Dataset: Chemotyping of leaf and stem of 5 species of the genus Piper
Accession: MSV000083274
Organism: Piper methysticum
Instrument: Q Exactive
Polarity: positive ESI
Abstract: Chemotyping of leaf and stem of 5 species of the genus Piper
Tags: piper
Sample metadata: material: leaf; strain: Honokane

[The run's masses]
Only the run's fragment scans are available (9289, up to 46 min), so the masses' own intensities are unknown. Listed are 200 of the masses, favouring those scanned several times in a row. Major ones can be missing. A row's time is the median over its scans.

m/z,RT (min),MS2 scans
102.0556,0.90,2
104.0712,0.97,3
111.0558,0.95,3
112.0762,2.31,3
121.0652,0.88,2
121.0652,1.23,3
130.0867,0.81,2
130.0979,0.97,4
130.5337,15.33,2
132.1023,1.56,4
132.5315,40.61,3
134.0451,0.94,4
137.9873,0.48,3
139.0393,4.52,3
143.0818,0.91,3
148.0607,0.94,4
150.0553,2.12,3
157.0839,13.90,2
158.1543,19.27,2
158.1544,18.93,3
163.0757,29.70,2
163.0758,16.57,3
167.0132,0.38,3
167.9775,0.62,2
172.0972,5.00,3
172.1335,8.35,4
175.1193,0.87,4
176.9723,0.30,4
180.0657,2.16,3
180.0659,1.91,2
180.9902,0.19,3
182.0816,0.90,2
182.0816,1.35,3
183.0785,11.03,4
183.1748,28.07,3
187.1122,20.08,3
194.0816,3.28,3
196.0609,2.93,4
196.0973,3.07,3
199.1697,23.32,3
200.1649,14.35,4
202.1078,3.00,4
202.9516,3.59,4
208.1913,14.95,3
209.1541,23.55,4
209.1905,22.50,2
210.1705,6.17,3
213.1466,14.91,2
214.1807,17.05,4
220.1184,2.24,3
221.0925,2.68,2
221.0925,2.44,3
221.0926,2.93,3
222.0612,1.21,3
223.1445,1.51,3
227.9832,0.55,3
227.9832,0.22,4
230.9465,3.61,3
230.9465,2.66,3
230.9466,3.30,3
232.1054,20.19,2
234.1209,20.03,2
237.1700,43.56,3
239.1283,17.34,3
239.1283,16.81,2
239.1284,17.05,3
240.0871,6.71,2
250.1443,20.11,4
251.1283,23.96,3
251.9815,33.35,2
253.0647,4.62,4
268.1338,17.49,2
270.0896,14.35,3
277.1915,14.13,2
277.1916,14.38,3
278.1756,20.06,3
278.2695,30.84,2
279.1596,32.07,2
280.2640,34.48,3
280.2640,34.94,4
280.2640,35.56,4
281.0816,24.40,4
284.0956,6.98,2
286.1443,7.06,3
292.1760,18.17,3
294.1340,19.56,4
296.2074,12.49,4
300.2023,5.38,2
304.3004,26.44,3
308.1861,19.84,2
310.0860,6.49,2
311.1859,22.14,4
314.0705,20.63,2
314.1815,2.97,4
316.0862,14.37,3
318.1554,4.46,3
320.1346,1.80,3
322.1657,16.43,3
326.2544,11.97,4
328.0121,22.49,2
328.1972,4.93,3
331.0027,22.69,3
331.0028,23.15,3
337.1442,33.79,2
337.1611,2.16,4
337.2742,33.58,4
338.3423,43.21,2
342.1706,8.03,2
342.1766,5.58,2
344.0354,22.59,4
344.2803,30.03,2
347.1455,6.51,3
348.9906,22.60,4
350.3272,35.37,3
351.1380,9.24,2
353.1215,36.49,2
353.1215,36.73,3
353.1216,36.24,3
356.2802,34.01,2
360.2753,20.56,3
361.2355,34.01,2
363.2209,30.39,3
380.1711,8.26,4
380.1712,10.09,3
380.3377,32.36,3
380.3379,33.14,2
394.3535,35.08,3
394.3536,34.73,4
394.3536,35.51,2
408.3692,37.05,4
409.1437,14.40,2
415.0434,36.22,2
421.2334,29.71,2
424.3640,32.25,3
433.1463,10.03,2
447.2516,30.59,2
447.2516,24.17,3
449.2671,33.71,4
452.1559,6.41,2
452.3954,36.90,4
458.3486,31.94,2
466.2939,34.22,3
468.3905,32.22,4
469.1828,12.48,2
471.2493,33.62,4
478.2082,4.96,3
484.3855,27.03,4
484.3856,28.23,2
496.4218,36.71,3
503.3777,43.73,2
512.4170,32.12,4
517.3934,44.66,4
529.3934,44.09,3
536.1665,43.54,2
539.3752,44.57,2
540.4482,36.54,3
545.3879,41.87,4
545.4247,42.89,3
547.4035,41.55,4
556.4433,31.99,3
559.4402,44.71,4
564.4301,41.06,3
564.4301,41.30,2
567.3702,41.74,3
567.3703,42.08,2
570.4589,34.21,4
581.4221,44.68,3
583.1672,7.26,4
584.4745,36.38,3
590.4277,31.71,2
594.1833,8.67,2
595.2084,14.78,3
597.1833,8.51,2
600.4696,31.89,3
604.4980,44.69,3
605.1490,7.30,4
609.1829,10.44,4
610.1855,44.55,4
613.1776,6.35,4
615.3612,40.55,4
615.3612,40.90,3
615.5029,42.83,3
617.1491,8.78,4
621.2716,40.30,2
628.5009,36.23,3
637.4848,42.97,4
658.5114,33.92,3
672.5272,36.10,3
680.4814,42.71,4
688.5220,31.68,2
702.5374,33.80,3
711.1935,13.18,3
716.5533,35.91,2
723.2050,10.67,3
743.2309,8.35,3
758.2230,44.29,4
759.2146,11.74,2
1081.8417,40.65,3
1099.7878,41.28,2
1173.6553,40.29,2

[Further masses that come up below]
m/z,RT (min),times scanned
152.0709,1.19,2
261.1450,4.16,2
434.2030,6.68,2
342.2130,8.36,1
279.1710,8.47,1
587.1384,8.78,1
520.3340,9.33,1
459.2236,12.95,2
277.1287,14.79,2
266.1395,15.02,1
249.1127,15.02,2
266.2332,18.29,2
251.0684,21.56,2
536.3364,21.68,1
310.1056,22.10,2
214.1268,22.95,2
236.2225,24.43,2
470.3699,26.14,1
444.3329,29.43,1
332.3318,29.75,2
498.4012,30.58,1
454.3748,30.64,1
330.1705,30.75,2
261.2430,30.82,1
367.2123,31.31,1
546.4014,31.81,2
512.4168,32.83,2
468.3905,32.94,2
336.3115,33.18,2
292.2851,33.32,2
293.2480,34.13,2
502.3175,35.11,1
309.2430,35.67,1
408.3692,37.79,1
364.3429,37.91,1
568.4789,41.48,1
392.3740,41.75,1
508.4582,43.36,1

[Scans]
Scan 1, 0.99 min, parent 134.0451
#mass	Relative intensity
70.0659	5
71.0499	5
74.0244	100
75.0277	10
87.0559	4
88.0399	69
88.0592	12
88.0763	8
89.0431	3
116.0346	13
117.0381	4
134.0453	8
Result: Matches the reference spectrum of Aspartic acid. Formula C4H7NO4, ion [M+H]+, structure NC(CC(=O)O)C(=O)O. Stereochemistry is not determined.
Peaks:
74.0244 C2H4NO2+ loss of C2H4O2
88.0399 C3H6NO2+ loss of CH2O2
116.0346 C4H6NO3+ loss of H2O
134.0453 C4H8NO4+ precursor

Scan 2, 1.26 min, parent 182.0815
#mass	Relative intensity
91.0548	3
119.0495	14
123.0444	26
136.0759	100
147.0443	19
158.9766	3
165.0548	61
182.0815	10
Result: [M+H]+, C9H11NO3, NC(Cc1ccc(O)cc1)C(=O)O, Tyrosine [level 2] A positional isomer or stereoisomer could give the same spectrum.
Peaks:
91.0548 C7H7+ loss of C2H5NO3
119.0495 C8H7O+ loss of CH5NO2
123.0444 C7H7O2+ loss of C2H5NO
136.0759 C8H10NO+ loss of CH2O2
147.0443 C9H7O2+ loss of H2O + NH3
165.0548 C9H9O3+ loss of NH3
182.0815 C9H12NO3+ precursor

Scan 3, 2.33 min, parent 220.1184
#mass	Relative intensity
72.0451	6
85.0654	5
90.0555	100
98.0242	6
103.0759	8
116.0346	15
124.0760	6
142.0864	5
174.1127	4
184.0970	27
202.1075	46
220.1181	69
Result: [M+H]+, C9H17NO5, O=C(O)CCNC(=O)C(O)C(C)(C)CO, pantothenic acid [level 2]. Compound class: Organic oxygen compounds / Organooxygen compounds.
Peaks:
72.0451 C3H6NO+ loss of C6H12O4
85.0654 C5H9O+ loss of C4H9NO4
90.0555 C3H8NO2+ loss of C6H10O3
98.0242 C4H4NO2+
103.0759 C5H11O2+ (piece *C(O)C(C)(C)CO)
116.0346 C4H6NO3+ (piece *C(=O)NCCC(=O)O)
124.0760 C7H10NO+
142.0864 C7H12NO2+ loss of C2H6O3
174.1127 C8H16NO3+ loss of CH2O2
184.0970 C9H14NO3+ loss of 2 H2O
202.1075 C9H16NO4+ loss of H2O
220.1181 C9H18NO5+ precursor

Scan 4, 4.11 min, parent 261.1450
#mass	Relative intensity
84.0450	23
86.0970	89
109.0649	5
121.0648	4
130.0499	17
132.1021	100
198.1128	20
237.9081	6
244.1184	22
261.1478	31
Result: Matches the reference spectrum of gamma-Glutamylleucine. Formula C11H20N2O5, ion [M+H]+, structure CC(C)CC(N=C(O)CCC(N)C(=O)O)C(=O)O. Stereochemistry is not determined.
Peaks:
84.0450 C4H6NO+ loss of C7H15NO4
86.0970 C5H12N+ loss of C6H9NO5
130.0499 C5H8NO3+ loss of C6H13NO2
132.1021 C6H14NO2+ loss of C5H7NO3
198.1128 C10H16NO3+ loss of CH5NO2
244.1184 C11H18NO5+ loss of NH3
261.1478 C11H21N2O5+ precursor

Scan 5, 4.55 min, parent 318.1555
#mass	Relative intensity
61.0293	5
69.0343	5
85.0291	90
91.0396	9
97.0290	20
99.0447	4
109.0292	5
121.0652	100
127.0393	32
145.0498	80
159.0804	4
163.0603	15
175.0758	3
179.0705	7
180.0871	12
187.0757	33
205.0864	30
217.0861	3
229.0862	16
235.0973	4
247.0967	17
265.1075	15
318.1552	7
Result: [M+NH4]+, C14H20O7, OCC1OC(OCCc2ccc(O)cc2)C(O)C(O)C1O, Salidroside [level 2] The spectrum does not separate it from 2-[4-(2-hydroxyethyl)phenoxy]-6-(hydroxymethyl)oxane-3,4,5-triol (OCCc1ccc(OC2OC(CO)C(O)C(O)C2O)cc1).
Peaks:
61.0293 C2H5O2+
69.0343 C4H5O+
85.0291 C4H5O2+
91.0396 C3H7O3+
97.0290 C5H5O2+
99.0447 C5H7O2+
109.0292 C6H5O2+
121.0652 C8H9O+ loss of C6H15NO6
127.0393 C6H7O3+ loss of C8H17NO4
145.0498 C6H9O4+ loss of C8H15NO3
159.0804 C11H11O+
163.0603 C6H11O5+ loss of C8H13NO2
175.0758 C11H11O2+
187.0757 C12H11O2+
205.0864 C12H13O3+
217.0861 C13H13O3+
229.0862 C14H13O3+
235.0973 C13H15O4+
247.0967 C14H15O4+
318.1552 C14H24NO7+ precursor

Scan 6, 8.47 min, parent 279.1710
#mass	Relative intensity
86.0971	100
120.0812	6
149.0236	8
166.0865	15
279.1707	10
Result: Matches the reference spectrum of H-Leu-Phe-OH. Formula C15H22N2O3, ion [M+H]+, structure c1ccccc1CC(NC(=O)C(N)CC(C)C)C(=O)O. Regioisomers cannot be ruled out by MS2. Compound class: Carboxylic acids and derivatives.
Peaks:
86.0971 C5H12N+ loss of C10H11NO3
120.0812 C8H10N+ loss of C7H13NO3
149.0236 C8H5O3+ loss of C7H18N2
166.0865 C9H12NO2+ loss of C6H11NO
279.1707 C15H23N2O3+ precursor

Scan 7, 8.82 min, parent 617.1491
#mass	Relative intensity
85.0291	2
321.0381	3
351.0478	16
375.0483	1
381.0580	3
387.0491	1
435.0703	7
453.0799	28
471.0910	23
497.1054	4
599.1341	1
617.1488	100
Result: Likely 2''-O-rhamnosylisoorietin, CC1OC(OC2C(c3c(O)cc4oc(-c5ccc(O)c(O)c5)cc(=O)c4c3O)OC(CO)C(O)C2O)C(O)C(O)C1O or a close isomer (C27H30O15, [M+Na]+).
Peaks:
85.0291 C4H5O2+
321.0381 C16H10NaO6+
351.0478 C17H12NaO7+
375.0483 C19H12NaO7+
381.0580 C18H14NaO8+
435.0703 C21H16NaO9+ loss of C6H14O6
453.0799 C21H18NaO10+ loss of C6H12O5
471.0910 C21H20NaO11+ loss of C6H10O4
497.1054 C23H22NaO11+ loss of C4H8O4
617.1488 C27H30NaO15+ precursor
Possible structures for C27H30O15 [M+Na]+ (probability):
2''-O-rhamnosylisoorietin, CC1OC(OC2C(c3c(O)cc4oc(-c5ccc(O)c(O)c5)cc(=O)c4c3O)OC(CO)C(O)C2O)C(O)C(O)C1O (0.26)
Orientin 2''-O-rhamnoside, CC1OC(OC2C(c3c(O)cc(O)c4c(=O)cc(-c5ccc(O)c(O)c5)oc34)OC(CO)C(O)C2O)C(O)C(O)C1O (0.06)
CC1OC(OC2C(c3c(O)cc(O)c4c(=O)c(O)c(-c5ccc(O)cc5)oc34)OC(CO)C(O)C2O)C(O)C(O)C1O (0.03)
other (0.65)

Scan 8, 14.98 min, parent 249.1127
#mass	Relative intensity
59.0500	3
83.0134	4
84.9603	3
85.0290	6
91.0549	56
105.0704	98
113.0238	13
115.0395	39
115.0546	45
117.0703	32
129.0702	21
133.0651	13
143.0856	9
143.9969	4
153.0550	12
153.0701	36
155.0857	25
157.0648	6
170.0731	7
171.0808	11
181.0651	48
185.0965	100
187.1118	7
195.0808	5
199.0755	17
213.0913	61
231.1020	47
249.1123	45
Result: [M+H]+ of 3-hydroxy-4-methoxy-2-(2-phenylethyl)-2,3-dihydropyran-6-one (C14H16O4); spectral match. COC1=CC(=O)OC(CCc2ccccc2)C1O. Compound class: Phenylpropanoids and polyketides / Kavalactones.
Peaks:
83.0134 C4H3O2+ loss of C10H14O2
85.0290 C4H5O2+ loss of C10H12O2
91.0549 C7H7+ benzyl/tropylium
105.0704 C8H9+ (piece *CCc1ccccc1)
113.0238 C5H5O3+ loss of C9H12O
115.0395 C5H7O3+ loss of C9H10O
115.0546 C9H7+ loss of C5H10O4
117.0703 C9H9+ loss of C5H8O4
129.0702 C10H9+ loss of C4H8O4
133.0651 C9H9O+ loss of C5H8O3
143.0856 C11H11+ loss of C3H6O4
153.0550 C8H9O3+ loss of C6H8O
153.0701 C12H9+
155.0857 C12H11+ loss of C2H6O4
157.0648 C11H9O+ loss of C3H8O3
171.0808 C12H11O+ loss of C2H6O3
181.0651 C13H9O+
185.0965 C13H13O+ loss of CH2O2 + H2O
187.1118 C13H15O+ loss of CH2O3
195.0808 C14H11O+ loss of 3 H2O
199.0755 C13H11O2+
213.0913 C14H13O2+ loss of 2 H2O
231.1020 C14H15O3+ loss of H2O
249.1123 C14H17O4+ precursor

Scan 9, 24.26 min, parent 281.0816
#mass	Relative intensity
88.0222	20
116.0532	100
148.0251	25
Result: Tentatively S-(diethylcarbamothioylsulfanyl) N,N-diethylcarbamothioate, CCN(CC)C(=O)SSC(=S)N(CC)CC or a related isomer (C10H20N2OS3, [M+H]+).
Peaks:
88.0222 C3H6NS+ loss of C7H15NOS2
116.0532 C5H10NS+ loss of C5H11NOS2
148.0251 C5H10NS2+ loss of C5H11NOS
Possible structures for C10H20N2OS3 [M+H]+ (probability):
S-(diethylcarbamothioylsulfanyl) N,N-diethylcarbamothioate, CCN(CC)C(=O)SSC(=S)N(CC)CC (0.43)
other (0.57)

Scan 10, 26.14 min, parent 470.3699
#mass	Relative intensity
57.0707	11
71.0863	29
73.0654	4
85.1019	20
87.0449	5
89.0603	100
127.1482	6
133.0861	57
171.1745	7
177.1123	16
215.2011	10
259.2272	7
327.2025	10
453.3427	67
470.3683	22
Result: Tentatively CCCCCCCCCOCCOCCOCCOCCOCCOCCOCCO (C23H48O8, [M+NH4]+). Likely class: Organooxygen compounds.
Peaks:
57.0707 C4H9+
71.0863 C5H11+
73.0654 C4H9O+
85.1019 C6H13+
87.0449 C4H7O2+
89.0603 C4H9O2+
127.1482 C9H19+
133.0861 C6H13O3+
171.1745 C11H23O+
177.1123 C8H17O4+
215.2011 C13H27O2+
327.2025 C14H31O8+ loss of C9H21N
453.3427 C23H49O8+ loss of NH3
470.3683 C23H52NO8+ precursor
Possible structures for C23H48O8 [M+NH4]+ (probability):
CCCCCCCCCOCCOCCOCCOCCOCCOCCOCCO (0.61)
other (0.39)

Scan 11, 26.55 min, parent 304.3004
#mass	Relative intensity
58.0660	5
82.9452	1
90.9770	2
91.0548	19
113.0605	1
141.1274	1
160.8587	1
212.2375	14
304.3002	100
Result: Benzododecinium, CCCCCCCCCCCC[N+](C)(C)Cc1ccccc1 or a close isomer (C21H38N, [M]+). Likely class: Benzene and substituted derivatives.
Peaks:
58.0660 C3H8N+
91.0548 C7H7+
212.2375 C14H30N+ loss of C7H8
304.3002 C21H38N+ precursor

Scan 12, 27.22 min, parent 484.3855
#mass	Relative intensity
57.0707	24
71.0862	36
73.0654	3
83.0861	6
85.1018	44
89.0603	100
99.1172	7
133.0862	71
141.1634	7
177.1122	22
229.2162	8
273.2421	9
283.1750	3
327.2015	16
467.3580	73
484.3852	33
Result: Tentatively CCCCCCCCCCOCCOCCOCCOCCOCCOCCOCCO or a related isomer (C24H50O8, [M+NH4]+). Likely class: Organooxygen compounds.
Peaks:
57.0707 C4H9+
71.0862 C5H11+
83.0861 C6H11+
85.1018 C6H13+
89.0603 C4H9O2+
99.1172 C7H15+
133.0862 C6H13O3+
141.1634 C10H21+
177.1122 C8H17O4+
229.2162 C14H29O2+
327.2015 C14H31O8+ loss of C10H23N
467.3580 C24H51O8+ loss of NH3
484.3852 C24H54NO8+ precursor

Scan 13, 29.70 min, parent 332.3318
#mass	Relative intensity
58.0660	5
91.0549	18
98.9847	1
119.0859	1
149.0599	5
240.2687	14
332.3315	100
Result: Benzyl-dimethyl-tetradecylammonium, CCCCCCCCCCCCCC[N+](C)(C)Cc1ccccc1 or a close isomer (C23H42N, [M]+). Likely class: Benzene and substituted derivatives.
Peaks:
58.0660 C3H8N+
91.0549 C7H7+
119.0859 C9H11+
240.2687 C16H34N+ loss of C7H8
332.3315 C23H42N+ precursor

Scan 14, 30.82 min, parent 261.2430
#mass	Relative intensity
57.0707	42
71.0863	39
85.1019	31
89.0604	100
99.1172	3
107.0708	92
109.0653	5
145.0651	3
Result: Likely 2-(2-undecoxyethoxy)ethanol, CCCCCCCCCCCOCCOCCO or a close isomer (C15H32O3, [M+H]+). Likely class: Organooxygen compounds.
Peaks:
57.0707 C4H9+
71.0863 C5H11+ loss of C10H22O3
85.1019 C6H13+ loss of C9H20O3
107.0708 C4H11O3+ loss of C11H22

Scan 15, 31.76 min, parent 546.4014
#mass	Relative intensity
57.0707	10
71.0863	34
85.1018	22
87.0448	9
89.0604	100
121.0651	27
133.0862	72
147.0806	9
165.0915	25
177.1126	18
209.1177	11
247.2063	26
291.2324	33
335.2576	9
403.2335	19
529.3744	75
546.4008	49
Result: Tentatively CCCCCCCCCc1ccc(OCCOCCOCCOCCOCCOCCOCCO)cc1 or a related isomer (C29H52O8, [M+NH4]+). Likely class: Benzene and substituted derivatives.
Peaks:
57.0707 C4H9+
71.0863 C5H11+
85.1018 C6H13+
87.0448 C4H7O2+
121.0651 C8H9O+
147.0806 C10H11O+
165.0915 C10H13O2+
209.1177 C12H17O3+
247.2063 C17H27O+
291.2324 C19H31O2+
403.2335 C20H35O8+ loss of C9H21N
529.3744 C29H53O8+ loss of NH3
546.4008 C29H56NO8+ precursor
Possible structures for C29H52O8 [M+NH4]+ (probability):
CCCCCCCCCc1ccc(OCCOCCOCCOCCOCCOCCOCCO)cc1 (0.22)
CCCCCCC(C)(C)c1ccc(OCCOCCOCCOCCOCCOCCOCCO)cc1 (0.18)
other (0.60)

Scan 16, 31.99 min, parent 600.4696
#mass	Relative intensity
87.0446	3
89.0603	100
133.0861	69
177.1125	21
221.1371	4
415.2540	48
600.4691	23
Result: Likely Polidocanol, CCCCCCCCCCCCOCCOCCOCCOCCOCCOCCOCCOCCOCCO or a close isomer (C30H62O10, [M+NH4]+). Likely class: Organooxygen compounds.
Peaks:
89.0603 C4H9O2+
133.0861 C6H13O3+
177.1125 C8H17O4+
415.2540 C18H39O10+ loss of C12H27N
600.4691 C30H66NO10+ precursor

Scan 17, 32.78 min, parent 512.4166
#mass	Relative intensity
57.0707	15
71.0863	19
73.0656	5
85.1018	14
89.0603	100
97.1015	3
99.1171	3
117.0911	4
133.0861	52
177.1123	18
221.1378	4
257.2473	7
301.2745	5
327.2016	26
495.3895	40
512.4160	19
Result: Tentatively Dodecylheptaglycol, CCCCCCCCCCCCOCCOCCOCCOCCOCCOCCOCCO or a related isomer (C26H54O8, [M+NH4]+). Likely class: Organooxygen compounds.
Peaks:
57.0707 C4H9+
71.0863 C5H11+
73.0656 C4H9O+
85.1018 C6H13+
89.0603 C4H9O2+
117.0911 C6H13O2+
133.0861 C6H13O3+
177.1123 C8H17O4+
221.1378 C10H21O5+
257.2473 C16H33O2+
327.2016 C14H31O8+ loss of C12H27N
495.3895 C26H55O8+ loss of NH3
512.4160 C26H58NO8+ precursor

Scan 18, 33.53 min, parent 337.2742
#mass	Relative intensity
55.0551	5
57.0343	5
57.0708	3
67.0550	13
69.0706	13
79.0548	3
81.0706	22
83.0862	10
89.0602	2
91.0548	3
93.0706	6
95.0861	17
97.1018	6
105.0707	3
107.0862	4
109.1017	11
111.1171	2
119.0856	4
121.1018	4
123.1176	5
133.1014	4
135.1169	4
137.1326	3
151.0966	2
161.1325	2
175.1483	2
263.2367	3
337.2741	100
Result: Probably MG 18:2, C21H38O4, as [M+H-H2O]+.
Peaks:
55.0551 C4H7+
57.0343 C3H5O+
57.0708 C4H9+
67.0550 C5H7+
69.0706 C5H9+
79.0548 C6H7+
81.0706 C6H9+
83.0862 C6H11+
91.0548 C7H7+
93.0706 C7H9+
95.0861 C7H11+
97.1018 C7H13+
105.0707 C8H9+
107.0862 C8H11+
109.1017 C8H13+
111.1171 C8H15+
119.0856 C9H11+
121.1018 C9H13+
123.1176 C9H15+
133.1014 C10H13+
135.1169 C10H15+
137.1326 C10H17+
161.1325 C12H17+ loss of C9H20O3
175.1483 C13H19+ loss of C8H18O3
263.2367 C18H31O+ loss of C3H6O2
337.2741 C21H37O3+ precursor

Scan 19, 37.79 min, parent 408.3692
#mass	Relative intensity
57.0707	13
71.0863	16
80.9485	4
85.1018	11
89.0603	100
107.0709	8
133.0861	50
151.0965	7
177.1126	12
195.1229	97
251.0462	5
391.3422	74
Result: Tentatively 2-[2-[2-(2-tetradecoxyethoxy)ethoxy]ethoxy]ethanol, CCCCCCCCCCCCCCOCCOCCOCCOCCO or a related isomer (C22H46O5, [M+NH4]+). Likely class: Organooxygen compounds.
Peaks:
57.0707 C4H9+
71.0863 C5H11+
85.1018 C6H13+
107.0709 C4H11O3+
151.0965 C6H15O4+
195.1229 C8H19O5+
391.3422 C22H47O5+ loss of NH3

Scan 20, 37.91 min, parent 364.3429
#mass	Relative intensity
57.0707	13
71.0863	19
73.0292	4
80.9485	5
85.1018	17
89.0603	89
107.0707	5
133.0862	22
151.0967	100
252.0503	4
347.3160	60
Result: Tentatively 2-[2-(2-tetradecoxyethoxy)ethoxy]ethanol, CCCCCCCCCCCCCCOCCOCCOCCO or a related isomer (C20H42O4, [M+NH4]+). Likely class: Organooxygen compounds.
Peaks:
57.0707 C4H9+
71.0863 C5H11+
73.0292 C3H5O2+
85.1018 C6H13+
107.0707 C4H11O3+
151.0967 C6H15O4+
347.3160 C20H43O4+ loss of NH3

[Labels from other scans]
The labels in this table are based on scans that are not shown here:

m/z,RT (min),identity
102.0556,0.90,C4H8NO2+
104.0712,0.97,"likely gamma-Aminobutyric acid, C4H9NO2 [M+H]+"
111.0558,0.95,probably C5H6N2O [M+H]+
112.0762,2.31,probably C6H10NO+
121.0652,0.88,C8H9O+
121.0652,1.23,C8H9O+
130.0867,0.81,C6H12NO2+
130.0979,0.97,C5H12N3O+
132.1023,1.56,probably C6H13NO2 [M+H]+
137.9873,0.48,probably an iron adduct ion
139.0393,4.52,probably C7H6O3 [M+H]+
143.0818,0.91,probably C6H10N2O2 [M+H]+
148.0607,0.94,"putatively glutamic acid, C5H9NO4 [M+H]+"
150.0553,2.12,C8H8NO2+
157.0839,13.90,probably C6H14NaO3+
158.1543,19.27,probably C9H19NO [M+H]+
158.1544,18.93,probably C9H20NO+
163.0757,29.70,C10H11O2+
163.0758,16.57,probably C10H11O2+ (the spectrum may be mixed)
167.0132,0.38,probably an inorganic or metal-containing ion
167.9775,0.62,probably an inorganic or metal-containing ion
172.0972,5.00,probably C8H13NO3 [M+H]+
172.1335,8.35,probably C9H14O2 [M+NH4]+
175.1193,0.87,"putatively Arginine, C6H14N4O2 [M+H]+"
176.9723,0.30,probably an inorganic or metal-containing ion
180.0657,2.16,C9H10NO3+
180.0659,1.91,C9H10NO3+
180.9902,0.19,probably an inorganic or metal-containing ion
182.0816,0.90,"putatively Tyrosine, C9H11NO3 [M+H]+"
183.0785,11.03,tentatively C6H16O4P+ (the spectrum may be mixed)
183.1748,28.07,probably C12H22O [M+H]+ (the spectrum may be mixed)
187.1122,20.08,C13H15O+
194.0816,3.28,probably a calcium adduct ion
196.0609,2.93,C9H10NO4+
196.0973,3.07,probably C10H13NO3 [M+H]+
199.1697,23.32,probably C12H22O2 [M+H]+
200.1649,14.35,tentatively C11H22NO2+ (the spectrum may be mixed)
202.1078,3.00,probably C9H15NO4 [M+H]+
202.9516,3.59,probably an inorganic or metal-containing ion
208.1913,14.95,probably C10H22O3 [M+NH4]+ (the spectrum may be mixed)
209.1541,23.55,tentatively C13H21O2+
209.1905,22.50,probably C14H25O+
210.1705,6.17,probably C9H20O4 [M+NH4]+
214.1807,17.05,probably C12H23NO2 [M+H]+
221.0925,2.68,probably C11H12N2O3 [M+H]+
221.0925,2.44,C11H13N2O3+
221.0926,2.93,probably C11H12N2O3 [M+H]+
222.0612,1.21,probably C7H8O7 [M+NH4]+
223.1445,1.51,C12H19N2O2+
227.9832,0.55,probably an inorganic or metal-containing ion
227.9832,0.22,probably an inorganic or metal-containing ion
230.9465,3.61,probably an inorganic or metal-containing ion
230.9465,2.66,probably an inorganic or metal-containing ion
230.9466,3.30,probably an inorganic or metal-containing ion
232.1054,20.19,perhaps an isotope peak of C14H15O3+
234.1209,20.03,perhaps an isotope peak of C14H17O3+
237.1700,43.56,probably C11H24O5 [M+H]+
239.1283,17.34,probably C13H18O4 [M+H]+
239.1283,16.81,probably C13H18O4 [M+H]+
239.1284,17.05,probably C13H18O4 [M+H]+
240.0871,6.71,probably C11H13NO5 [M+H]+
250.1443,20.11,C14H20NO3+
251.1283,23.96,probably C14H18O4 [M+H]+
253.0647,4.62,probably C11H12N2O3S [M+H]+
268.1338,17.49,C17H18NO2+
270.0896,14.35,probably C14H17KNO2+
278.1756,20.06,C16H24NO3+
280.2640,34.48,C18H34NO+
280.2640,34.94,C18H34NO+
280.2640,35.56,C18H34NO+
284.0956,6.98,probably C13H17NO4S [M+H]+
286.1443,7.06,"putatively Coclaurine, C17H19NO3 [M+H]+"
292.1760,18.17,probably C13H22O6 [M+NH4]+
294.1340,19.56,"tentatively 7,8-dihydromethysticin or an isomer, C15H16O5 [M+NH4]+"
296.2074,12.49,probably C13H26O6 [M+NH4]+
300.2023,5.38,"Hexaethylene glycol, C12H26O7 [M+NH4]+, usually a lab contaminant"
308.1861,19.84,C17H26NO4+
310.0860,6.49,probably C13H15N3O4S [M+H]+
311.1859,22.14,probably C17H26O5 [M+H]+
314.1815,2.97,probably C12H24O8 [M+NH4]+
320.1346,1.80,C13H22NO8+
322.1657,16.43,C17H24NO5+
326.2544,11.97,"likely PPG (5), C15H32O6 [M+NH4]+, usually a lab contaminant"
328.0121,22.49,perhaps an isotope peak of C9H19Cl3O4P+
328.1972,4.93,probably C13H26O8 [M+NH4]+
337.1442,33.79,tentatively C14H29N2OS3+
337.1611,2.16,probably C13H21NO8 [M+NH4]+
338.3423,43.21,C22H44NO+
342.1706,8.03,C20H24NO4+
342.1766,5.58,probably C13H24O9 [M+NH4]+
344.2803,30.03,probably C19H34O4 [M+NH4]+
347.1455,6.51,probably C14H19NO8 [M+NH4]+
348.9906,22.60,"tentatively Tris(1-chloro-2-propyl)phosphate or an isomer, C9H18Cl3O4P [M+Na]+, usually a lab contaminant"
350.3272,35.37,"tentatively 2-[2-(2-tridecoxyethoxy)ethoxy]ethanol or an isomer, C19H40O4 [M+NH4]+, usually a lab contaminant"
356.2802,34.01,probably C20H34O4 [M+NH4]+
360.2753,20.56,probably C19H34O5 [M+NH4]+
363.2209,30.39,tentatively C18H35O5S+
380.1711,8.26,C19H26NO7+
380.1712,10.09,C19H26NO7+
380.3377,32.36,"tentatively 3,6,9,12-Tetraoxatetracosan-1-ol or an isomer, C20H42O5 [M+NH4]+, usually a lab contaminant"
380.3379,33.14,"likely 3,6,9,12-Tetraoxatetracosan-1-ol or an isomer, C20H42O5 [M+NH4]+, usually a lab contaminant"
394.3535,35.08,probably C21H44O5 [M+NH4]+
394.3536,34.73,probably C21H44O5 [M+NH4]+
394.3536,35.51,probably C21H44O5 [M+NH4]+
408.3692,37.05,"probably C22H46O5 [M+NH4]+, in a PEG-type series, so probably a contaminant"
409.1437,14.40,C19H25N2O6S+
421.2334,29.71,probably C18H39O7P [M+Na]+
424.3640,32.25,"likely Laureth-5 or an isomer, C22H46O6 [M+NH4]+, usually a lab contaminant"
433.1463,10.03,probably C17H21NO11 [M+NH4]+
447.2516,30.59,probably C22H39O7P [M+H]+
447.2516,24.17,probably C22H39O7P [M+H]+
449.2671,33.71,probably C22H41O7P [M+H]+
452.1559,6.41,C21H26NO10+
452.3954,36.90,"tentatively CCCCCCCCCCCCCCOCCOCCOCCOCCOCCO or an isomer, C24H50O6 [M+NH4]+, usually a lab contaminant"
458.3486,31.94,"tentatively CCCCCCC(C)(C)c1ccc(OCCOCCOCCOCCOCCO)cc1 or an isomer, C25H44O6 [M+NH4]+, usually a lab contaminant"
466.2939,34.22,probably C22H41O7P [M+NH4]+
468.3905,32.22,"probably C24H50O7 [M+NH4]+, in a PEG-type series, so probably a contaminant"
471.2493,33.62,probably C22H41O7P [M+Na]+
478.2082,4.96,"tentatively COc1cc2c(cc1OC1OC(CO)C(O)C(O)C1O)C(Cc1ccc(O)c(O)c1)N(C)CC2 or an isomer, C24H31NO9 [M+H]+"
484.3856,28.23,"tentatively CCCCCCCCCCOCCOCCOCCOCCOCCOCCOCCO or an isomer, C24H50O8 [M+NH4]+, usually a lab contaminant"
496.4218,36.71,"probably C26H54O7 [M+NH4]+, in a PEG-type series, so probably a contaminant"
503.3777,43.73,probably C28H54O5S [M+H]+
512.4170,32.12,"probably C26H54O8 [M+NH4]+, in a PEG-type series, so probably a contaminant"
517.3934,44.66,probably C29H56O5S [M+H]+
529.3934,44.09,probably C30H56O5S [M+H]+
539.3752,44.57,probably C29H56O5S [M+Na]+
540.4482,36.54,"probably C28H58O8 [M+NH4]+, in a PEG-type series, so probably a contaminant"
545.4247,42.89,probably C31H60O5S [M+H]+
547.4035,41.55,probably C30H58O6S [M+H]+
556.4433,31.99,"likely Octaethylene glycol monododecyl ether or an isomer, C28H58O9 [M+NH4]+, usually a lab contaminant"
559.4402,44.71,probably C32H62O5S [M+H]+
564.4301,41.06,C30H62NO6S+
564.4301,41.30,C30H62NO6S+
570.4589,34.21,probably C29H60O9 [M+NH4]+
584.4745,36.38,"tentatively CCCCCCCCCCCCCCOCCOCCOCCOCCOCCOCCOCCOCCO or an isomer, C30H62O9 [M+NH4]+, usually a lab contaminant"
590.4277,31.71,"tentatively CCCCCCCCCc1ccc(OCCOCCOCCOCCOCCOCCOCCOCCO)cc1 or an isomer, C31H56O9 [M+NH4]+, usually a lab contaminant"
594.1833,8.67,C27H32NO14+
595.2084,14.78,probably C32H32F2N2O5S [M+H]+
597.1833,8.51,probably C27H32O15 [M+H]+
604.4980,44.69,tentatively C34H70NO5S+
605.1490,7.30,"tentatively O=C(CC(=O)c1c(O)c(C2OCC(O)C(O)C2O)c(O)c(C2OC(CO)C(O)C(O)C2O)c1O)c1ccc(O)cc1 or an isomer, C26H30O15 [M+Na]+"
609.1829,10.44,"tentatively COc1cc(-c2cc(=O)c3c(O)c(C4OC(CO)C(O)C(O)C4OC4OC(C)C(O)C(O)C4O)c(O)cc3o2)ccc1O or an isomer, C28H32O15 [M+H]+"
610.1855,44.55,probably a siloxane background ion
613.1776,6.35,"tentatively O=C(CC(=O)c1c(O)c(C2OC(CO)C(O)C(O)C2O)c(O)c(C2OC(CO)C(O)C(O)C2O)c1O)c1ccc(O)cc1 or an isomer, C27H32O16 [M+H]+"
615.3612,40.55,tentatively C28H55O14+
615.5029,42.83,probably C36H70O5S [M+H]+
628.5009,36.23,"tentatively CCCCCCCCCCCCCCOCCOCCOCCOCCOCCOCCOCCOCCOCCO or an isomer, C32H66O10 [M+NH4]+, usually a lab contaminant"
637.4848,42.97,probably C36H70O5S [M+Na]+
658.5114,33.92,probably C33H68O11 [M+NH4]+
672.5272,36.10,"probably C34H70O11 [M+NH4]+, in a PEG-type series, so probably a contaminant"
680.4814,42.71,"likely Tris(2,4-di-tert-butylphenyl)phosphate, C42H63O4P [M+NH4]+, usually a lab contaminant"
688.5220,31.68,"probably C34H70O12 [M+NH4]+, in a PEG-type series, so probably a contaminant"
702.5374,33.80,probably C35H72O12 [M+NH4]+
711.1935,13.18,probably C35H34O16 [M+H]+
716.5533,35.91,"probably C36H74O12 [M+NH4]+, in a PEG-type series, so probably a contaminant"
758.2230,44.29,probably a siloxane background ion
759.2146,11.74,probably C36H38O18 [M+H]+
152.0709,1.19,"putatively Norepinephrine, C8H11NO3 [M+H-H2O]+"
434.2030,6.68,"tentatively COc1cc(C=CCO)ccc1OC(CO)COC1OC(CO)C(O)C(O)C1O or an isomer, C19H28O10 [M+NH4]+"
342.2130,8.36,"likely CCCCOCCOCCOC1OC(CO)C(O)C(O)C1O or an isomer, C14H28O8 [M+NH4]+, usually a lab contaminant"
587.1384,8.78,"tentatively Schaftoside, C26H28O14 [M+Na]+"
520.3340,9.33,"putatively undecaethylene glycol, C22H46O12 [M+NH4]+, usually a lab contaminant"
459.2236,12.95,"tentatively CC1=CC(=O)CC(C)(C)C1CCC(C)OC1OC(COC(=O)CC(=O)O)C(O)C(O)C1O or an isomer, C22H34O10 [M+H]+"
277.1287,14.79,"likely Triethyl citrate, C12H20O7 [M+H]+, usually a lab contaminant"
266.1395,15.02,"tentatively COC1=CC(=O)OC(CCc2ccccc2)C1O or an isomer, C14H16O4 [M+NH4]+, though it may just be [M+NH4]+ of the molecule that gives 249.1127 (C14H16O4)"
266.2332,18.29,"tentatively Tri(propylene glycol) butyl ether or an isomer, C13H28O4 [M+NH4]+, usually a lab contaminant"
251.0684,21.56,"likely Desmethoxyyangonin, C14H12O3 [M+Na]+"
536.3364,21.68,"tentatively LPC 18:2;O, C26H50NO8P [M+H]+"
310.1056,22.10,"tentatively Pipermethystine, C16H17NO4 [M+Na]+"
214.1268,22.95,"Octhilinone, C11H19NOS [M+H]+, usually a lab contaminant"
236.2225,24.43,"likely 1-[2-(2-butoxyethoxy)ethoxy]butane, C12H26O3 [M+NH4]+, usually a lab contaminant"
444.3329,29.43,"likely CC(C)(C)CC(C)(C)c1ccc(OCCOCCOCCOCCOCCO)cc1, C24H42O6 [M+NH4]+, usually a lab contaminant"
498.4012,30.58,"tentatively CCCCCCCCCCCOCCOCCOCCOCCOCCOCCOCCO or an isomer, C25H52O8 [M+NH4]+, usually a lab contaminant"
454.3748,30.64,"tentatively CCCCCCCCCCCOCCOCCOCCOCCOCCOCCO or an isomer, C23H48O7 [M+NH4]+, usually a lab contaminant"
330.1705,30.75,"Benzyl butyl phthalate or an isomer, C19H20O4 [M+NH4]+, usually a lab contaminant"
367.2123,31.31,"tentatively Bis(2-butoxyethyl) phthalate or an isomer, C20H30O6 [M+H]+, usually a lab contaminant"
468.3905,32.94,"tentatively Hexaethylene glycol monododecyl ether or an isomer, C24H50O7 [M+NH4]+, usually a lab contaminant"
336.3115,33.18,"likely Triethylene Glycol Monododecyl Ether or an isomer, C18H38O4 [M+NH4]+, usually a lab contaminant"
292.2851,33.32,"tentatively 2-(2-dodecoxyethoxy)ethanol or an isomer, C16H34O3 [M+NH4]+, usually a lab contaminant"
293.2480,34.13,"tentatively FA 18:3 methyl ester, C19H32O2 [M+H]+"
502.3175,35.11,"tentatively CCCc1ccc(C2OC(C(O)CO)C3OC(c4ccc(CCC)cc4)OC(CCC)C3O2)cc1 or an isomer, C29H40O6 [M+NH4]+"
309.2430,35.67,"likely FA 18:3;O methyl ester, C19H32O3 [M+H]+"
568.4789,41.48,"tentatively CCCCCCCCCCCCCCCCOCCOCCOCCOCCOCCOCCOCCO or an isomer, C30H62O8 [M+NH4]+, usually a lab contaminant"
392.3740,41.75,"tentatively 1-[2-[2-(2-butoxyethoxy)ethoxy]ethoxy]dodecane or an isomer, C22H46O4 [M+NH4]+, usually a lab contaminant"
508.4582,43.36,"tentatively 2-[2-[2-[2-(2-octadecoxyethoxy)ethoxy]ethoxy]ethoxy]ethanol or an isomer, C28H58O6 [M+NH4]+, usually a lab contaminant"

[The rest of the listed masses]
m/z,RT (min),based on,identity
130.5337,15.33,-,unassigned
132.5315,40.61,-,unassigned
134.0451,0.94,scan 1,"putatively Aspartic acid, C4H7NO4 [M+H]+"
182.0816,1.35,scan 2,"putatively Tyrosine, C9H11NO3 [M+H]+"
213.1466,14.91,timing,probably [M+Na]+ of the molecule that gives 208.1913 (C10H22O3)
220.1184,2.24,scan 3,"putatively pantothenic acid, C9H17NO5 [M+H]+"
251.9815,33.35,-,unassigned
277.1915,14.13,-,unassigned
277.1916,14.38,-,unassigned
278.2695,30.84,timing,"probably [M+NH4]+ of the molecule that gives 261.2430 (likely 2-(2-undecoxyethoxy)ethanol or an isomer), usually a lab contaminant"
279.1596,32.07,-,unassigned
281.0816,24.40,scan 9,"tentatively S-(diethylcarbamothioylsulfanyl) N,N-diethylcarbamothioate or an isomer, C10H20N2OS3 [M+H]+, usually a lab contaminant"
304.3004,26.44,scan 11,"Benzododecinium or an isomer, C21H38N [M]+, usually a lab contaminant"
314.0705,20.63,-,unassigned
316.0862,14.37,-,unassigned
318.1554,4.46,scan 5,"putatively Salidroside or an isomer, C14H20O7 [M+NH4]+"
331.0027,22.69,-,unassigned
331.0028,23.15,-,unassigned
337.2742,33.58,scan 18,"likely MG 18:2, C21H38O4 [M+H-H2O]+"
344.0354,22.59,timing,"probably [M+NH4]+ of the molecule that gives 348.9906 (tentatively Tris(1-chloro-2-propyl)phosphate or an isomer), usually a lab contaminant"
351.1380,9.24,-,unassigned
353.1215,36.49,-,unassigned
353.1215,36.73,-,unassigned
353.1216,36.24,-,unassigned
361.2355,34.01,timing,probably [M+Na]+ of the molecule that gives 356.2802 (C20H34O4)
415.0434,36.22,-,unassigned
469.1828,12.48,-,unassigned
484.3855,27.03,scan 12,"tentatively CCCCCCCCCCOCCOCCOCCOCCOCCOCCOCCO or an isomer, C24H50O8 [M+NH4]+, usually a lab contaminant"
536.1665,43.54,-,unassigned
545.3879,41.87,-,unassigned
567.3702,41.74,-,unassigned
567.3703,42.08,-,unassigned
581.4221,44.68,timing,probably [M+Na]+ of the molecule that gives 559.4402 (C32H62O5S)
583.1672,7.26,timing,probably [M+H]+ of the molecule that gives 605.1490 (C26H30O15)
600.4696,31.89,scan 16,"likely Polidocanol or an isomer, C30H62O10 [M+NH4]+, usually a lab contaminant"
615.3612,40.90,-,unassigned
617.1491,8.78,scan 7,"likely 2''-O-rhamnosylisoorietin or an isomer, C27H30O15 [M+Na]+"
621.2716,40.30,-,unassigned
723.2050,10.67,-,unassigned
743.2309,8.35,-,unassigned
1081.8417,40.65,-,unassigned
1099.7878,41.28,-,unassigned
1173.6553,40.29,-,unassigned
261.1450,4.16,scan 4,"putatively gamma-Glutamylleucine or an isomer, C11H20N2O5 [M+H]+"
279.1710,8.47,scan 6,"putatively H-Leu-Phe-OH or an isomer, C15H22N2O3 [M+H]+"
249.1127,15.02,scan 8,"putatively 3-hydroxy-4-methoxy-2-(2-phenylethyl)-2,3-dihydropyran-6-one, C14H16O4 [M+H]+"
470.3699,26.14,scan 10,"tentatively CCCCCCCCCOCCOCCOCCOCCOCCOCCOCCO, C23H48O8 [M+NH4]+, usually a lab contaminant"
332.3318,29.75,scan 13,"Benzyl-dimethyl-tetradecylammonium or an isomer, C23H42N [M]+, usually a lab contaminant"
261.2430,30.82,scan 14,"likely 2-(2-undecoxyethoxy)ethanol or an isomer, C15H32O3 [M+H]+, usually a lab contaminant"
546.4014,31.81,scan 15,"tentatively CCCCCCCCCc1ccc(OCCOCCOCCOCCOCCOCCOCCO)cc1 or an isomer, C29H52O8 [M+NH4]+, usually a lab contaminant"
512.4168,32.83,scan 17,"tentatively Dodecylheptaglycol or an isomer, C26H54O8 [M+NH4]+, usually a lab contaminant"
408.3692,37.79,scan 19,"tentatively 2-[2-[2-(2-tetradecoxyethoxy)ethoxy]ethoxy]ethanol or an isomer, C22H46O5 [M+NH4]+, usually a lab contaminant"
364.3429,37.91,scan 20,"tentatively 2-[2-(2-tetradecoxyethoxy)ethoxy]ethanol or an isomer, C20H42O4 [M+NH4]+, usually a lab contaminant"

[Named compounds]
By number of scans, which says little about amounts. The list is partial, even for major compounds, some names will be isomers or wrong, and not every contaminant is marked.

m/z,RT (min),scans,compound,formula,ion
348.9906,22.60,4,"tentatively Tris(1-chloro-2-propyl)phosphate or an isomer, usually a lab contaminant",C9H18Cl3O4P,[M+Na]+
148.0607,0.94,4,putatively glutamic acid,C5H9NO4,[M+H]+
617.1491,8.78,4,likely 2''-O-rhamnosylisoorietin or an isomer,C27H30O15,[M+Na]+
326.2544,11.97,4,"likely PPG (5), usually a lab contaminant",C15H32O6,[M+NH4]+
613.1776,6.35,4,tentatively O=C(CC(=O)c1c(O)c(C2OC(CO)C(O)C(O)C2O)c(O)c(C2OC(CO)C(O)C(O)C2O)c1O)c1ccc(O)cc1 or an isomer,C27H32O16,[M+H]+
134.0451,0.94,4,putatively Aspartic acid,C4H7NO4,[M+H]+
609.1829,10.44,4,tentatively COc1cc(-c2cc(=O)c3c(O)c(C4OC(CO)C(O)C(O)C4OC4OC(C)C(O)C(O)C4O)c(O)cc3o2)ccc1O or an isomer,C28H32O15,[M+H]+
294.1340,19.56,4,"tentatively 7,8-dihydromethysticin or an isomer",C15H16O5,[M+NH4]+
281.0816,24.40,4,"tentatively S-(diethylcarbamothioylsulfanyl) N,N-diethylcarbamothioate or an isomer, usually a lab contaminant",C10H20N2OS3,[M+H]+
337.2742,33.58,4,likely MG 18:2,C21H38O4,[M+H-H2O]+
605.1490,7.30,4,tentatively O=C(CC(=O)c1c(O)c(C2OCC(O)C(O)C2O)c(O)c(C2OC(CO)C(O)C(O)C2O)c1O)c1ccc(O)cc1 or an isomer,C26H30O15,[M+Na]+
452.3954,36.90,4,"tentatively CCCCCCCCCCCCCCOCCOCCOCCOCCOCCO or an isomer, usually a lab contaminant",C24H50O6,[M+NH4]+
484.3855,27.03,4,"tentatively CCCCCCCCCCOCCOCCOCCOCCOCCOCCOCCO or an isomer, usually a lab contaminant",C24H50O8,[M+NH4]+
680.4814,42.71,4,"likely Tris(2,4-di-tert-butylphenyl)phosphate, usually a lab contaminant",C42H63O4P,[M+NH4]+
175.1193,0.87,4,putatively Arginine,C6H14N4O2,[M+H]+
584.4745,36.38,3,"tentatively CCCCCCCCCCCCCCOCCOCCOCCOCCOCCOCCOCCOCCO or an isomer, usually a lab contaminant",C30H62O9,[M+NH4]+
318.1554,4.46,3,putatively Salidroside or an isomer,C14H20O7,[M+NH4]+
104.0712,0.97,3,likely gamma-Aminobutyric acid,C4H9NO2,[M+H]+
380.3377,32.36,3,"tentatively 3,6,9,12-Tetraoxatetracosan-1-ol or an isomer, usually a lab contaminant",C20H42O5,[M+NH4]+
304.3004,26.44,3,"Benzododecinium or an isomer, usually a lab contaminant",C21H38N,[M]+
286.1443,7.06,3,putatively Coclaurine,C17H19NO3,[M+H]+
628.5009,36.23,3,"tentatively CCCCCCCCCCCCCCOCCOCCOCCOCCOCCOCCOCCOCCOCCO or an isomer, usually a lab contaminant",C32H66O10,[M+NH4]+
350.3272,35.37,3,"tentatively 2-[2-(2-tridecoxyethoxy)ethoxy]ethanol or an isomer, usually a lab contaminant",C19H40O4,[M+NH4]+
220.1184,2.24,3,putatively pantothenic acid,C9H17NO5,[M+H]+
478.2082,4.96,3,tentatively COc1cc2c(cc1OC1OC(CO)C(O)C(O)C1O)C(Cc1ccc(O)c(O)c1)N(C)CC2 or an isomer,C24H31NO9,[M+H]+
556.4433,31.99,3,"likely Octaethylene glycol monododecyl ether or an isomer, usually a lab contaminant",C28H58O9,[M+NH4]+
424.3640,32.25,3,"likely Laureth-5 or an isomer, usually a lab contaminant",C22H46O6,[M+NH4]+
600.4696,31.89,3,"likely Polidocanol or an isomer, usually a lab contaminant",C30H62O10,[M+NH4]+
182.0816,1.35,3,putatively Tyrosine,C9H11NO3,[M+H]+
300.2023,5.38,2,"Hexaethylene glycol, usually a lab contaminant",C12H26O7,[M+NH4]+
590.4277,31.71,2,"tentatively CCCCCCCCCc1ccc(OCCOCCOCCOCCOCCOCCOCCOCCO)cc1 or an isomer, usually a lab contaminant",C31H56O9,[M+NH4]+
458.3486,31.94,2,"tentatively CCCCCCC(C)(C)c1ccc(OCCOCCOCCOCCOCCO)cc1 or an isomer, usually a lab contaminant",C25H44O6,[M+NH4]+
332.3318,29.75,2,"Benzyl-dimethyl-tetradecylammonium or an isomer, usually a lab contaminant",C23H42N,[M]+
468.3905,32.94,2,"tentatively Hexaethylene glycol monododecyl ether or an isomer, usually a lab contaminant",C24H50O7,[M+NH4]+
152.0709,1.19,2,putatively Norepinephrine,C8H11NO3,[M+H-H2O]+
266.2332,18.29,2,"tentatively Tri(propylene glycol) butyl ether or an isomer, usually a lab contaminant",C13H28O4,[M+NH4]+
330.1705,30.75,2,"Benzyl butyl phthalate or an isomer, usually a lab contaminant",C19H20O4,[M+NH4]+
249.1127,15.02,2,"putatively 3-hydroxy-4-methoxy-2-(2-phenylethyl)-2,3-dihydropyran-6-one",C14H16O4,[M+H]+
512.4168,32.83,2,"tentatively Dodecylheptaglycol or an isomer, usually a lab contaminant",C26H54O8,[M+NH4]+
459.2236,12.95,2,tentatively CC1=CC(=O)CC(C)(C)C1CCC(C)OC1OC(COC(=O)CC(=O)O)C(O)C(O)C1O or an isomer,C22H34O10,[M+H]+
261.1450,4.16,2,putatively gamma-Glutamylleucine or an isomer,C11H20N2O5,[M+H]+
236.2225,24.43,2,"likely 1-[2-(2-butoxyethoxy)ethoxy]butane, usually a lab contaminant",C12H26O3,[M+NH4]+
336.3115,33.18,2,"likely Triethylene Glycol Monododecyl Ether or an isomer, usually a lab contaminant",C18H38O4,[M+NH4]+
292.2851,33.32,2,"tentatively 2-(2-dodecoxyethoxy)ethanol or an isomer, usually a lab contaminant",C16H34O3,[M+NH4]+
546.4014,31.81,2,"tentatively CCCCCCCCCc1ccc(OCCOCCOCCOCCOCCOCCOCCO)cc1 or an isomer, usually a lab contaminant",C29H52O8,[M+NH4]+
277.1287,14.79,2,"likely Triethyl citrate, usually a lab contaminant",C12H20O7,[M+H]+
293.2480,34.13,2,tentatively FA 18:3 methyl ester,C19H32O2,[M+H]+
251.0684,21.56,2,likely Desmethoxyyangonin,C14H12O3,[M+Na]+
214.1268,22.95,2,"Octhilinone, usually a lab contaminant",C11H19NOS,[M+H]+
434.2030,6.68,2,tentatively COc1cc(C=CCO)ccc1OC(CO)COC1OC(CO)C(O)C(O)C1O or an isomer,C19H28O10,[M+NH4]+
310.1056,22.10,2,tentatively Pipermethystine,C16H17NO4,[M+Na]+
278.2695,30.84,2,"likely 2-(2-undecoxyethoxy)ethanol or an isomer, usually a lab contaminant",C15H32O3,probably [M+NH4]+
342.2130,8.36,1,"likely CCCCOCCOCCOC1OC(CO)C(O)C(O)C1O or an isomer, usually a lab contaminant",C14H28O8,[M+NH4]+
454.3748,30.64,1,"tentatively CCCCCCCCCCCOCCOCCOCCOCCOCCOCCO or an isomer, usually a lab contaminant",C23H48O7,[M+NH4]+
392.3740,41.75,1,"tentatively 1-[2-[2-(2-butoxyethoxy)ethoxy]ethoxy]dodecane or an isomer, usually a lab contaminant",C22H46O4,[M+NH4]+
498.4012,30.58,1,"tentatively CCCCCCCCCCCOCCOCCOCCOCCOCCOCCOCCO or an isomer, usually a lab contaminant",C25H52O8,[M+NH4]+
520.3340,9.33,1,"putatively undecaethylene glycol, usually a lab contaminant",C22H46O12,[M+NH4]+
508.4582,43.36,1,"tentatively 2-[2-[2-[2-(2-octadecoxyethoxy)ethoxy]ethoxy]ethoxy]ethanol or an isomer, usually a lab contaminant",C28H58O6,[M+NH4]+
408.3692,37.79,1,"tentatively 2-[2-[2-(2-tetradecoxyethoxy)ethoxy]ethoxy]ethanol or an isomer, usually a lab contaminant",C22H46O5,[M+NH4]+
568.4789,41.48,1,"tentatively CCCCCCCCCCCCCCCCOCCOCCOCCOCCOCCOCCOCCO or an isomer, usually a lab contaminant",C30H62O8,[M+NH4]+
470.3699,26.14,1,"tentatively CCCCCCCCCOCCOCCOCCOCCOCCOCCOCCO, usually a lab contaminant",C23H48O8,[M+NH4]+
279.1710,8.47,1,putatively H-Leu-Phe-OH or an isomer,C15H22N2O3,[M+H]+
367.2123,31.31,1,"tentatively Bis(2-butoxyethyl) phthalate or an isomer, usually a lab contaminant",C20H30O6,[M+H]+
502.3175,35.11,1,tentatively CCCc1ccc(C2OC(C(O)CO)C3OC(c4ccc(CCC)cc4)OC(CCC)C3O2)cc1 or an isomer,C29H40O6,[M+NH4]+
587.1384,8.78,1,tentatively Schaftoside,C26H28O14,[M+Na]+
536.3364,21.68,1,tentatively LPC 18:2;O,C26H50NO8P,[M+H]+
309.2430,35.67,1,likely FA 18:3;O methyl ester,C19H32O3,[M+H]+
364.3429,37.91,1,"tentatively 2-[2-(2-tetradecoxyethoxy)ethoxy]ethanol or an isomer, usually a lab contaminant",C20H42O4,[M+NH4]+
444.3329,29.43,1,"likely CC(C)(C)CC(C)(C)c1ccc(OCCOCCOCCOCCOCCO)cc1, usually a lab contaminant",C24H42O6,[M+NH4]+